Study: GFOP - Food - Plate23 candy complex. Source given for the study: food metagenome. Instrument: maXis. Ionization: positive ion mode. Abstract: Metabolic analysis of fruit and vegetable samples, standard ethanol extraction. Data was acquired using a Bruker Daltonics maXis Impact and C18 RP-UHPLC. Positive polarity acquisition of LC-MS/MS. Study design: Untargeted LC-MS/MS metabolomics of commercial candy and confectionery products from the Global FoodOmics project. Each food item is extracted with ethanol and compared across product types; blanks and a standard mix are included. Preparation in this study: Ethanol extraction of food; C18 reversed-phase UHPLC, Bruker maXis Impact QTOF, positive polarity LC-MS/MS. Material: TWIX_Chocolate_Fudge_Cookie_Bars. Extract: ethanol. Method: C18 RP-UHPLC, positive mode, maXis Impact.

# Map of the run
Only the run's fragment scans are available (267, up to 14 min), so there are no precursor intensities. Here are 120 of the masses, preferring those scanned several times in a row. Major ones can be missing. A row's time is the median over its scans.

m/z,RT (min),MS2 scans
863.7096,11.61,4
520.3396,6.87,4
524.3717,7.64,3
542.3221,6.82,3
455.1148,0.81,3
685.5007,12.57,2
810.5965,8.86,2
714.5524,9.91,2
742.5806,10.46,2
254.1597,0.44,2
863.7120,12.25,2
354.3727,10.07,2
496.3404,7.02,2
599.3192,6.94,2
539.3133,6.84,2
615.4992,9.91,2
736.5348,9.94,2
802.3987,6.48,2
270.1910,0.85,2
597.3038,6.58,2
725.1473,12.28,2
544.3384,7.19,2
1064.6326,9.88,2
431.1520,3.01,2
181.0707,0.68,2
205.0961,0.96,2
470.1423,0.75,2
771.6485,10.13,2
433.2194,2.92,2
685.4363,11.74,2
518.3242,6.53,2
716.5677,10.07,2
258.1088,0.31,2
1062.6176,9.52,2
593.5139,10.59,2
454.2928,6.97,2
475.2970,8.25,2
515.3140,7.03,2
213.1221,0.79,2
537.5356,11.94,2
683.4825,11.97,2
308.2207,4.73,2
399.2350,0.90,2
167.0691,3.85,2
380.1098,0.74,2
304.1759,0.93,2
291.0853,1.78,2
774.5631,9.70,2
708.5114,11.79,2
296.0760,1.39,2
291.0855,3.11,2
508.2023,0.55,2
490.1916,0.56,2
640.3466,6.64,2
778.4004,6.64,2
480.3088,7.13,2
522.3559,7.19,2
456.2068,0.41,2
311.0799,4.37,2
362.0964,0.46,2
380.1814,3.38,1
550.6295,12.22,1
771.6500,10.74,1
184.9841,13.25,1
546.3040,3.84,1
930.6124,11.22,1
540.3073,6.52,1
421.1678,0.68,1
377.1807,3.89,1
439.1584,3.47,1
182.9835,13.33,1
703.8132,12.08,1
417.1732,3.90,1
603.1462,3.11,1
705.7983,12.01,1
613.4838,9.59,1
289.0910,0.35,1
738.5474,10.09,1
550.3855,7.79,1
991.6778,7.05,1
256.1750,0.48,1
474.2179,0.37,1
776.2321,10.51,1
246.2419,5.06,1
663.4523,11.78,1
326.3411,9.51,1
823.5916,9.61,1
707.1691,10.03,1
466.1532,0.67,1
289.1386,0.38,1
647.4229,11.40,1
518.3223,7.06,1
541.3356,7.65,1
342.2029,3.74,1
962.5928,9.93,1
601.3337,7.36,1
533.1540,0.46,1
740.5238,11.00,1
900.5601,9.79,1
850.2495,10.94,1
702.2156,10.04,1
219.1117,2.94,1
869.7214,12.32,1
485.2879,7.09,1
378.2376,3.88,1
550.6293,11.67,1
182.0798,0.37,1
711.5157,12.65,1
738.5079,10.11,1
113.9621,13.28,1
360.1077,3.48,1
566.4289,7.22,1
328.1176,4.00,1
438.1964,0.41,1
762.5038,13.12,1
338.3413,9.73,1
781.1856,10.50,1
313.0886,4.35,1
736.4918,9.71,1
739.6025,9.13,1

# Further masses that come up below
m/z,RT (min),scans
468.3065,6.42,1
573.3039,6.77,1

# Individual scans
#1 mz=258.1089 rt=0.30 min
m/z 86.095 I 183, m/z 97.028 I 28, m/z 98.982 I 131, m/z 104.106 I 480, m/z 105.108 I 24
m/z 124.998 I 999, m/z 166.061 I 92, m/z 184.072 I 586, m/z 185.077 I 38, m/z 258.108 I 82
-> Putatively Glycero-3-phosphocholine (C8H20NO6P, [M+H]+): C[N+](C)(C)CCOP(=O)([O-])OCC(O)CO. (Lipids and lipid-like molecules / Glycerophospholipids).
Assigned peaks:
  86.095 = C5H12N+
  98.982 = H4O4P+
  104.106 = C5H14NO+ choline
  124.998 = C2H6O4P+
  166.061 = C5H13NO3P+ (piece *P(=O)([O-])OCC[N+](C)(C)C)
  184.072 = C5H15NO4P+ phosphocholine head group
  258.108 = C8H21NO6P+ precursor

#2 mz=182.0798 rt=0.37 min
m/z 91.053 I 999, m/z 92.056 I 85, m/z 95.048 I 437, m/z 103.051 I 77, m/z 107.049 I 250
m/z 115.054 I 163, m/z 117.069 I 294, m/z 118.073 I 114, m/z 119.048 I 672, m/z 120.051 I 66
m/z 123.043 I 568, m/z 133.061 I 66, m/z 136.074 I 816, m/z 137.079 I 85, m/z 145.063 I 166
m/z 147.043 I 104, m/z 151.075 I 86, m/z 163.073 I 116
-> [M+H]+ of C9H11NO3. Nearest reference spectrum Tyrosine, NC(Cc1ccc(O)cc1)C(=O)O; the fit is partial, so an isomer is as likely. Could also be 3-Hydroxyphenylalanine (NC(Cc1cccc(O)c1)C(=O)O). (Organic acids and derivatives / Carboxylic acids and derivatives).
Assigned peaks:
  91.053 = C7H7+ loss of C2H5NO3
  95.048 = C6H7O+ loss of C3H5NO2
  107.049 = C7H7O+ loss of C2H5NO2
  119.048 = C8H7O+ loss of CH5NO2
  123.043 = C7H7O2+ loss of C2H5NO
  136.074 = C8H10NO+ loss of CH2O2
  147.043 = C9H7O2+ loss of H2O + NH3

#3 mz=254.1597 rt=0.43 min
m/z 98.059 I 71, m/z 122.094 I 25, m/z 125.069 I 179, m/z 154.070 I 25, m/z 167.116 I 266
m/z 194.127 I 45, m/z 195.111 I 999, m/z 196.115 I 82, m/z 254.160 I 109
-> [M+H]+ of C11H19N5O2; a weak lead is Verpacamide A, NC(N)=NCCCC1NC(=O)C2CCCN2C1=O or something close to it. Likely class: Carboxylic acids and derivatives.
Assigned peaks:
  98.059 = C5H8NO+
  125.069 = C6H9N2O+
  167.116 = C9H15N2O+ loss of C2H5N3O
  194.127 = C10H16N3O+ loss of CH4N2O
  195.111 = C10H15N2O2+ loss of CH5N3
  254.160 = C11H20N5O2+ precursor

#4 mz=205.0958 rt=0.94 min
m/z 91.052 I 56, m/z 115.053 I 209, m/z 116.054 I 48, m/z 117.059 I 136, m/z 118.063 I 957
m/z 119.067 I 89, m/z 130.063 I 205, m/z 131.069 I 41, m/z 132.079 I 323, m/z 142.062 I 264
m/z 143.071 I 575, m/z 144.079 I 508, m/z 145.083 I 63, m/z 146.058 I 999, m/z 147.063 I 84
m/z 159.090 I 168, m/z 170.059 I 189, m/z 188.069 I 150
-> Neutral formula C11H12N2O2 ([M+H]+); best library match Tryptophan, SMILES NC(Cc1c[nH]c2ccccc12)C(=O)O. Class: Organoheterocyclic compounds / Indoles and derivatives.
Assigned peaks:
  91.052 = C7H7+
  115.053 = C9H7+ loss of C2H6N2O2
  118.063 = C8H8N+ (piece *c1c[nH]c2ccccc12)
  130.063 = C9H8N+ indolylmethyl (quinolinium)
  132.079 = C9H10N+ (piece *Cc1c[nH]c2ccccc12)
  144.079 = C10H10N+ loss of CH3NO2
  146.058 = C9H8NO+ loss of C2H5NO
  159.090 = C10H11N2+ tryptophan immonium
  170.059 = C11H8NO+ loss of H2O + NH3
  188.069 = C11H10NO2+ loss of NH3

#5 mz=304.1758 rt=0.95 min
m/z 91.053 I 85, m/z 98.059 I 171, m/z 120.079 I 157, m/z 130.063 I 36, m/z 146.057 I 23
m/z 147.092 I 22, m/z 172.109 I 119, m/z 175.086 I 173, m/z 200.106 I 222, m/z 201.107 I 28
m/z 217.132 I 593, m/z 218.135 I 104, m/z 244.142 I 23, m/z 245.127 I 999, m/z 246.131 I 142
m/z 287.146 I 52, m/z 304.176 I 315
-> [M+H]+ of C15H21N5O2; probably N=C(N)NCCCC1NC(=O)C(Cc2ccccc2)NC1=O or a near isomer. Likely class: Carboxylic acids and derivatives.
Assigned peaks:
  91.053 = C7H7+
  98.059 = C5H8NO+
  120.079 = C8H10N+
  172.109 = C12H14N+
  175.086 = C10H11N2O+
  200.106 = C13H14NO+
  217.132 = C13H17N2O+ loss of C2H5N3O
  245.127 = C14H17N2O2+ loss of CH5N3
  287.146 = C15H19N4O2+ loss of NH3
  304.176 = C15H22N5O2+ precursor

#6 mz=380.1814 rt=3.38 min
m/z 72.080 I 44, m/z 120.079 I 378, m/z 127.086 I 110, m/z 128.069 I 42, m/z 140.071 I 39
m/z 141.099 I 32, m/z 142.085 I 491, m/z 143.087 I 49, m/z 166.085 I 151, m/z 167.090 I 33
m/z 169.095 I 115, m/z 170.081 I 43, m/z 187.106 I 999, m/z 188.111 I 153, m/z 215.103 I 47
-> [M+H]+ of C18H25N3O6; a weak lead is Asp-Val-Phe, CC(C)C(NC(=O)C(N)CC(=O)O)C(=O)NC(Cc1ccccc1)C(=O)O or something close to it. Likely class: Polypeptides.
Assigned peaks:
  72.080 = C4H10N+
  120.079 = C8H10N+
  127.086 = C6H11N2O+
  128.069 = C6H10NO2+
  142.085 = C7H12NO2+
  166.085 = C9H12NO2+
  169.095 = C8H13N2O2+
  170.081 = C8H12NO3+
  187.106 = C8H15N2O3+

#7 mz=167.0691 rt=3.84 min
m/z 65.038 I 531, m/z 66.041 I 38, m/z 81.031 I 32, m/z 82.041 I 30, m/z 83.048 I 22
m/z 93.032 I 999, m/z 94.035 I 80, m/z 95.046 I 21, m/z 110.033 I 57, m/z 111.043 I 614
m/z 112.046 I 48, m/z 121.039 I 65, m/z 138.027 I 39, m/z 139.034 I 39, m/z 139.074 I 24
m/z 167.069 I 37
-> [M+H]+, C9H10O3, CCOc1cc(C=O)ccc1O, 3-Ethoxy-4-hydroxybenzaldehyde [level 2]. Class: Organooxygen compounds.
Assigned peaks:
  65.038 = C5H5+
  83.048 = C5H7O+ loss of C4H4O2
  93.032 = C6H5O+ loss of C3H6O2
  111.043 = C6H7O2+ loss of C3H4O
  139.074 = C8H11O2+ loss of CO
  167.069 = C9H11O3+ precursor

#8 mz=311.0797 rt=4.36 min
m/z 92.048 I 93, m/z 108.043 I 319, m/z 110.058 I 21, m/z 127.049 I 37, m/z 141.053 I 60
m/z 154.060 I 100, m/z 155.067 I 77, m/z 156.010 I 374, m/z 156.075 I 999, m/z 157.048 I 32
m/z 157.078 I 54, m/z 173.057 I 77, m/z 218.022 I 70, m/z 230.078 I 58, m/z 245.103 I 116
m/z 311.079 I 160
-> Likely Sulfadimethoxine, COc1cc(NS(=O)(=O)c2ccc(N)cc2)nc(OC)n1 (C12H14N4O4S, [M+H]+). Likely class: Benzene and substituted derivatives.
Structure candidates for C12H14N4O4S [M+H]+, most likely first:
  Sulfadimethoxine, COc1cc(NS(=O)(=O)c2ccc(N)cc2)nc(OC)n1 0.79
  sulphamoprine, COc1cc(OC)nc(NS(=O)(=O)c2ccc(N)cc2)n1 0.09
  Sulfadoxine, COc1ncnc(NS(=O)(=O)c2ccc(N)cc2)c1OC 0.05
  something else 0.07
Assigned peaks:
  92.048 = C6H6N+ (piece *c1ccc(N)cc1)
  108.043 = C6H6NO+
  141.053 = C7H9O3+
  154.060 = C6H8N3O2+ (piece *Nc1cc(OC)nc(OC)n1)
  156.010 = C6H6NO2S+ (piece *S(=O)(=O)c1ccc(N)cc1)
  156.075 = C6H10N3O2+ (piece *Nc1cc(OC)nc(OC)n1)
  218.022 = C6H8N3O4S+ (piece *S(=O)(=O)Nc1cc(OC)nc(OC)n1)
  245.103 = C12H13N4O2+ loss of H2O2S
  311.079 = C12H15N4O4S+ precursor

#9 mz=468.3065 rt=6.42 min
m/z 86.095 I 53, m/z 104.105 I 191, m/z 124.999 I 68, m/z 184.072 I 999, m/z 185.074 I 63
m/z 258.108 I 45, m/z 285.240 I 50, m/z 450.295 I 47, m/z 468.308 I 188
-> [M+H]+ of LPC 14:0, C22H46NO7P (rule-based lipid annotation).
Assigned peaks:
  86.095 = C5H12N+
  104.105 = C5H14NO+
  124.999 = C2H6O4P+
  184.072 = C5H15NO4P+
  258.108 = C8H21NO6P+
  285.240 = C17H33O3+
  450.295 = C22H45NO6P+ loss of H2O
  468.308 = C22H47NO7P+ precursor

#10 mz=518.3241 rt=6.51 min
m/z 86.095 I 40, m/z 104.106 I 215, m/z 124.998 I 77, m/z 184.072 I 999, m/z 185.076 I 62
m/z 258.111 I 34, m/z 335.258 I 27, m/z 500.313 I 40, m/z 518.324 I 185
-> Lipid: LPC 18:3 (C26H48NO7P, [M+H]+).
Assigned peaks:
  86.095 = C5H12N+
  104.106 = C5H14NO+
  124.998 = C2H6O4P+
  518.324 = C26H49NO7P+ precursor

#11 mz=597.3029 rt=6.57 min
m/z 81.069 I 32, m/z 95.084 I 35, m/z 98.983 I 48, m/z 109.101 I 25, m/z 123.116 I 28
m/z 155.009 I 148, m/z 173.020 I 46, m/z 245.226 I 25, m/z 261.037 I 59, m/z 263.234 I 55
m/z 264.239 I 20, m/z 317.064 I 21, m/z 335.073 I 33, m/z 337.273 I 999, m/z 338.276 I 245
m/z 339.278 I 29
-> A weak lead: LPI 18:2, C27H49O12P, [M+H]+.
Assigned peaks:
  98.983 = H4O4P+
  155.009 = C3H8O5P+
  173.020 = C3H10O6P+
  263.234 = C18H31O+
  337.273 = C21H37O3+

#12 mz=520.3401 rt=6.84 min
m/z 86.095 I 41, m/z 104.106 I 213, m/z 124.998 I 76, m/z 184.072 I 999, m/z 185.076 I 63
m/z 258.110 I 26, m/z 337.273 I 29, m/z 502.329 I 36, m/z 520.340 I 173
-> [M+H]+ of LPC 18:2, C26H50NO7P (rule-based lipid annotation). Double-bond position and branching are not determined.
Assigned peaks:
  86.095 = C5H12N+
  104.106 = C5H14NO+
  124.998 = C2H6O4P+
  520.340 = C26H51NO7P+ precursor

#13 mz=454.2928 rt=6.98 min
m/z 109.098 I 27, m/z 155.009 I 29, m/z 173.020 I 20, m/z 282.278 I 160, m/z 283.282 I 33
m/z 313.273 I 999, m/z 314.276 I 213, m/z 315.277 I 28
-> lysophosphatidylethanolamine; LPE 16:0; C21H44NO7P; [M+H]+.
Assigned peaks:
  282.278 = C18H36NO+
  313.273 = C19H37O3+

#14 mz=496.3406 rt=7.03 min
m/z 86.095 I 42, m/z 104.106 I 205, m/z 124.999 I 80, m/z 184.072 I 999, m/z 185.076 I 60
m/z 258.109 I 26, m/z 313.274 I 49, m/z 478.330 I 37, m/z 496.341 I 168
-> Fragments are those of a lysophosphatidylcholine. Mass fits LPC 16:0, C24H50NO7P, as [M+H]+. Branching and the place of the chain on the backbone are not determined.
Assigned peaks:
  86.095 = C5H12N+
  104.106 = C5H14NO+
  124.999 = C2H6O4P+
  496.341 = C24H51NO7P+ precursor

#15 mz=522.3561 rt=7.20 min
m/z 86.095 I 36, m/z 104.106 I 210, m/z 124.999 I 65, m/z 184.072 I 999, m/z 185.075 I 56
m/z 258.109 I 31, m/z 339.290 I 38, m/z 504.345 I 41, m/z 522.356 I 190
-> Lipid: LPC 18:1 (C26H52NO7P, [M+H]+).
Assigned peaks:
  104.106 = C5H14NO+
  124.999 = C2H6O4P+
  504.345 = C26H51NO6P+ loss of H2O
  522.356 = C26H53NO7P+ precursor

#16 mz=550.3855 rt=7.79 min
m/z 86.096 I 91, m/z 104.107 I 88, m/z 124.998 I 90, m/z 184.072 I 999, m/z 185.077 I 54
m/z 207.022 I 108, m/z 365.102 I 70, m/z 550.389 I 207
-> LPC 20:1, C28H56NO7P, [M+H]+; lysophosphatidylcholine by its class-specific fragments.
Assigned peaks:
  86.096 = C5H12N+
  104.107 = C5H14NO+
  124.998 = C2H6O4P+

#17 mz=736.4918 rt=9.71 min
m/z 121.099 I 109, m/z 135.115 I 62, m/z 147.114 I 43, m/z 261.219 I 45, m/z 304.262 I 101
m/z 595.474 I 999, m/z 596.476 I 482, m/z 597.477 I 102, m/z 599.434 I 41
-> Lipid: PE 36:6 (C41H70NO8P, [M+H]+).
Assigned peaks:
  121.099 = C9H13+
  135.115 = C10H15+
  147.114 = C11H15+
  261.219 = C18H29O+
  304.262 = C20H34NO+

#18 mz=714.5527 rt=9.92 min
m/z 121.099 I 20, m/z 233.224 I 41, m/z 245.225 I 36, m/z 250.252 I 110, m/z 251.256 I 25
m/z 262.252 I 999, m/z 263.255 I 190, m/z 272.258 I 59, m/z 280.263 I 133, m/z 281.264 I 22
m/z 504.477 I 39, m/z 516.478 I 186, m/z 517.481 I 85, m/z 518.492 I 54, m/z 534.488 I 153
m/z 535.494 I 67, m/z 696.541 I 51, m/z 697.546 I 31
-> A weak lead: HexCer 34:2;O3, C40H75NO9, [M+H]+.
Assigned peaks:
  233.224 = C17H29+
  250.252 = C17H32N+
  262.252 = C18H32N+
  272.258 = C16H34NO2+
  280.263 = C18H34NO+
  516.478 = C34H62NO2+
  518.492 = C34H64NO2+
  534.488 = C34H64NO3+
  696.541 = C40H74NO8+ loss of H2O

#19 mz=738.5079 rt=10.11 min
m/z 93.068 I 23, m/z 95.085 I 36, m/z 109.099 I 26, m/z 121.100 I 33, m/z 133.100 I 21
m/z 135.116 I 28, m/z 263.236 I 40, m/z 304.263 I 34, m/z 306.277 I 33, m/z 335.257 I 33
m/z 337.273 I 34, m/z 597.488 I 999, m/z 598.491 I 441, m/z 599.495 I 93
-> [M+H]+ of PE 36:5, C41H72NO8P (rule-based lipid annotation).
Assigned peaks:
  263.236 = C18H31O+

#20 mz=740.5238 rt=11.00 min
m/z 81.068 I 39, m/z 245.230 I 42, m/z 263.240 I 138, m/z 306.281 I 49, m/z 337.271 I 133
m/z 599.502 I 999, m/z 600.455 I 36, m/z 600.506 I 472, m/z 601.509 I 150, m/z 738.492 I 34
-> Fragments are those of a phosphatidylethanolamine. Mass fits PE 36:4, C41H74NO8P, as [M+H]+.
Assigned peaks:
  337.271 = C21H37O3+
  599.502 = C39H67O4+

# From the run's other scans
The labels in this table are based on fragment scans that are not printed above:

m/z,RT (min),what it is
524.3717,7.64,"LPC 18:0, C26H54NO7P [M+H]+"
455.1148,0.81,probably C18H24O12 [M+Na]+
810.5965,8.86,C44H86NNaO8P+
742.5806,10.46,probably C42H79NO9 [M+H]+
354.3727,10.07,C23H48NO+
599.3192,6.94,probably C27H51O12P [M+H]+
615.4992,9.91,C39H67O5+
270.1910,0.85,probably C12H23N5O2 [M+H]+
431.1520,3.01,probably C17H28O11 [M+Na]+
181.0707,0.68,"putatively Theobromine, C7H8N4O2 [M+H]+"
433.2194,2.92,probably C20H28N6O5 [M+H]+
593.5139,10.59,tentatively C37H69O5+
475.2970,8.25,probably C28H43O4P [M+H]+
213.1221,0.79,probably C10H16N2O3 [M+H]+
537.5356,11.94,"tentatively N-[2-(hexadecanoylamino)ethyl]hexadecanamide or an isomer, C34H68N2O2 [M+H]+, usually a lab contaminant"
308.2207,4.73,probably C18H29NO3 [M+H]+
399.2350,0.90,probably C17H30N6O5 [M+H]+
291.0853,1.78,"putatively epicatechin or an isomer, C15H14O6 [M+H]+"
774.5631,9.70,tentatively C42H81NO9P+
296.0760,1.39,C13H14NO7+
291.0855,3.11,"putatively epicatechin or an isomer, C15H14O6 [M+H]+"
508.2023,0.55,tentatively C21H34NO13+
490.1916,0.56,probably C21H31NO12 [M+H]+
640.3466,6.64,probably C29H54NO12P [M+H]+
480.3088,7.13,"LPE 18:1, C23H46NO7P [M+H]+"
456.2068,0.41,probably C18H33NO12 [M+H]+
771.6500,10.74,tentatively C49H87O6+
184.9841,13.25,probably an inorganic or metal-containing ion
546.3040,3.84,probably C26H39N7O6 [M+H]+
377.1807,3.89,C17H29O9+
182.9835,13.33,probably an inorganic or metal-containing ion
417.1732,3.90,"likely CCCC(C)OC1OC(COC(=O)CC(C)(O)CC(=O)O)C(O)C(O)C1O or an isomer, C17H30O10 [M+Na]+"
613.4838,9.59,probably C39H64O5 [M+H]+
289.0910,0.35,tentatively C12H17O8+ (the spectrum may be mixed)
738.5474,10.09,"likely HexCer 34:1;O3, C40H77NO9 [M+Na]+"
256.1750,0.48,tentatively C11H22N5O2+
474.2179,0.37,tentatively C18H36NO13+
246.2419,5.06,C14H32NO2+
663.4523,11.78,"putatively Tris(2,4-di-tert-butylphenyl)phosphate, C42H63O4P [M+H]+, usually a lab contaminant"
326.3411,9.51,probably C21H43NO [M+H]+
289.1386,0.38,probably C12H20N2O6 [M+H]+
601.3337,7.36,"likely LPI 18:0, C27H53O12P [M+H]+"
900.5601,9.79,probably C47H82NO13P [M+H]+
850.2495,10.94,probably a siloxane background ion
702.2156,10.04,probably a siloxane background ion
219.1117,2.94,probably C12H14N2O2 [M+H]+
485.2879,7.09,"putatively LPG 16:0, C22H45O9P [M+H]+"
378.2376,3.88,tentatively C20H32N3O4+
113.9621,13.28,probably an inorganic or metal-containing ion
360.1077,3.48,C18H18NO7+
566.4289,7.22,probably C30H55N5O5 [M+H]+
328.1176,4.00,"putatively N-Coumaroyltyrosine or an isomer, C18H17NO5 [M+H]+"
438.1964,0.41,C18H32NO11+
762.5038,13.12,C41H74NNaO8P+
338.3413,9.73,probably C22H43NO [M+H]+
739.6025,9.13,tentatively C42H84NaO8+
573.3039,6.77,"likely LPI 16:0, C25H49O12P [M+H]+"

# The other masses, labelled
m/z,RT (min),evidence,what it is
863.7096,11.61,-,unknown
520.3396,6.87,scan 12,"LPC 18:2, C26H50NO7P [M+H]+"
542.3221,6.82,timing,probably [M+Na]+ of the molecule that gives 520.3396 (LPC 18:2)
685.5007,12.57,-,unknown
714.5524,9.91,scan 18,"tentatively HexCer 34:2;O3, C40H75NO9 [M+H]+"
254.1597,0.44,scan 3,"tentatively Verpacamide A or an isomer, C11H19N5O2 [M+H]+"
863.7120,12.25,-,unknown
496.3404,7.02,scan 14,"LPC 16:0, C24H50NO7P [M+H]+"
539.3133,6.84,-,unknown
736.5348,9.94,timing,probably [M+Na]+ of the molecule that gives 714.5524 (tentatively HexCer 34:2;O3)
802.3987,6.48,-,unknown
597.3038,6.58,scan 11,"tentatively LPI 18:2, C27H49O12P [M+H]+"
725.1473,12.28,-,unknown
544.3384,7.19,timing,probably [M+Na]+ of the molecule that gives 522.3559 (LPC 18:1)
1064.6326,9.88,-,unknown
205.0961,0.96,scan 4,"putatively Tryptophan, C11H12N2O2 [M+H]+"
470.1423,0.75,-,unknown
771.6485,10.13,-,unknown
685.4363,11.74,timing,"probably [M+Na]+ of the molecule that gives 663.4523 (putatively Tris(2,4-di-tert-butylphenyl)phosphate), usually a lab contaminant"
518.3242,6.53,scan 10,"LPC 18:3, C26H48NO7P [M+H]+"
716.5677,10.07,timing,probably [M+H]+ of the molecule that gives 738.5474 (likely HexCer 34:1;O3)
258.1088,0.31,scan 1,"putatively Glycero-3-phosphocholine, C8H20NO6P [M+H]+"
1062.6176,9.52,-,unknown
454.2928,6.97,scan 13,"LPE 16:0, C21H44NO7P [M+H]+"
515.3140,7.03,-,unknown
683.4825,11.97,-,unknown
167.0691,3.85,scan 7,"putatively 3-Ethoxy-4-hydroxybenzaldehyde, C9H10O3 [M+H]+"
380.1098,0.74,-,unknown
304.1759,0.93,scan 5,"likely N=C(N)NCCCC1NC(=O)C(Cc2ccccc2)NC1=O or an isomer, C15H21N5O2 [M+H]+"
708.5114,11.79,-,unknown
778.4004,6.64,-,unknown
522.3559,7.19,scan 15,"LPC 18:1, C26H52NO7P [M+H]+"
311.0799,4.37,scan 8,"likely Sulfadimethoxine, C12H14N4O4S [M+H]+, often an added standard"
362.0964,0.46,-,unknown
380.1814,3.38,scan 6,"tentatively Asp-Val-Phe or an isomer, C18H25N3O6 [M+H]+"
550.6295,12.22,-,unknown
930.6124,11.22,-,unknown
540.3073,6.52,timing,probably [M+Na]+ of the molecule that gives 518.3242 (LPC 18:3)
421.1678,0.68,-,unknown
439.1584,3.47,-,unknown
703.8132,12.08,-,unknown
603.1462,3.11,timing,probably [2M+Na]+ of the molecule that gives 291.0855 (putatively epicatechin or an isomer)
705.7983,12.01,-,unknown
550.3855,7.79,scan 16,"LPC 20:1, C28H56NO7P [M+H]+"
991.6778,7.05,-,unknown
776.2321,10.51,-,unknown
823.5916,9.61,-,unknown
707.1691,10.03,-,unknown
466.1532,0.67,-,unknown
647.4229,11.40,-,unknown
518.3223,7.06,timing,probably [M+Na]+ of the molecule that gives 496.3404 (LPC 16:0)
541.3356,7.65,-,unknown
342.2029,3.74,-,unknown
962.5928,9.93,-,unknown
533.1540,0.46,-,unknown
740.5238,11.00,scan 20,"PE 36:4, C41H74NO8P [M+H]+"
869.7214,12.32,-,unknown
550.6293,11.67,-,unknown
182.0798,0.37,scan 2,"tentatively Tyrosine or an isomer, C9H11NO3 [M+H]+"
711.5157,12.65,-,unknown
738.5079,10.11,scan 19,"PE 36:5, C41H72NO8P [M+H]+"
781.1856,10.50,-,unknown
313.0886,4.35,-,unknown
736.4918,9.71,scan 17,"PE 36:6, C41H70NO8P [M+H]+"
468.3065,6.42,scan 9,"LPC 14:0, C22H46NO7P [M+H]+"

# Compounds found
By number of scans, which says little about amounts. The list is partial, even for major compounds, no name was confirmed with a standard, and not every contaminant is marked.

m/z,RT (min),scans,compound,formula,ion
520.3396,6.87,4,LPC 18:2,C26H50NO7P,[M+H]+
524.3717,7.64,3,LPC 18:0,C26H54NO7P,[M+H]+
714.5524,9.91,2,tentatively HexCer 34:2;O3,C40H75NO9,[M+H]+
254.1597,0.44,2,tentatively Verpacamide A or an isomer,C11H19N5O2,[M+H]+
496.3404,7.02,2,LPC 16:0,C24H50NO7P,[M+H]+
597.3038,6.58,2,tentatively LPI 18:2,C27H49O12P,[M+H]+
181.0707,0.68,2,putatively Theobromine,C7H8N4O2,[M+H]+
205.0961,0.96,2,putatively Tryptophan,C11H12N2O2,[M+H]+
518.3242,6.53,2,LPC 18:3,C26H48NO7P,[M+H]+
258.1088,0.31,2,putatively Glycero-3-phosphocholine,C8H20NO6P,[M+H]+
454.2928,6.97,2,LPE 16:0,C21H44NO7P,[M+H]+
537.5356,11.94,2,"tentatively N-[2-(hexadecanoylamino)ethyl]hexadecanamide or an isomer, usually a lab contaminant",C34H68N2O2,[M+H]+
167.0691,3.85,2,putatively 3-Ethoxy-4-hydroxybenzaldehyde,C9H10O3,[M+H]+
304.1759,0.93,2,likely N=C(N)NCCCC1NC(=O)C(Cc2ccccc2)NC1=O or an isomer,C15H21N5O2,[M+H]+
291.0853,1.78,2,putatively epicatechin or an isomer,C15H14O6,[M+H]+
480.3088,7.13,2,LPE 18:1,C23H46NO7P,[M+H]+
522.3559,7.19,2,LPC 18:1,C26H52NO7P,[M+H]+
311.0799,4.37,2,"likely Sulfadimethoxine, often an added standard",C12H14N4O4S,[M+H]+
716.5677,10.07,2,likely HexCer 34:1;O3,C40H77NO9,probably [M+H]+
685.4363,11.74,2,"putatively Tris(2,4-di-tert-butylphenyl)phosphate, usually a lab contaminant",C42H63O4P,probably [M+Na]+
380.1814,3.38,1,tentatively Asp-Val-Phe or an isomer,C18H25N3O6,[M+H]+
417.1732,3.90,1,likely CCCC(C)OC1OC(COC(=O)CC(C)(O)CC(=O)O)C(O)C(O)C1O or an isomer,C17H30O10,[M+Na]+
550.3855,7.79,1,LPC 20:1,C28H56NO7P,[M+H]+
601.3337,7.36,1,likely LPI 18:0,C27H53O12P,[M+H]+
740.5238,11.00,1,PE 36:4,C41H74NO8P,[M+H]+
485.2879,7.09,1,putatively LPG 16:0,C22H45O9P,[M+H]+
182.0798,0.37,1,tentatively Tyrosine or an isomer,C9H11NO3,[M+H]+
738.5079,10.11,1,PE 36:5,C41H72NO8P,[M+H]+
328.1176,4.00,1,putatively N-Coumaroyltyrosine or an isomer,C18H17NO5,[M+H]+
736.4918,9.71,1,PE 36:6,C41H70NO8P,[M+H]+
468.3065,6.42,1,LPC 14:0,C22H46NO7P,[M+H]+
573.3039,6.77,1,likely LPI 16:0,C25H49O12P,[M+H]+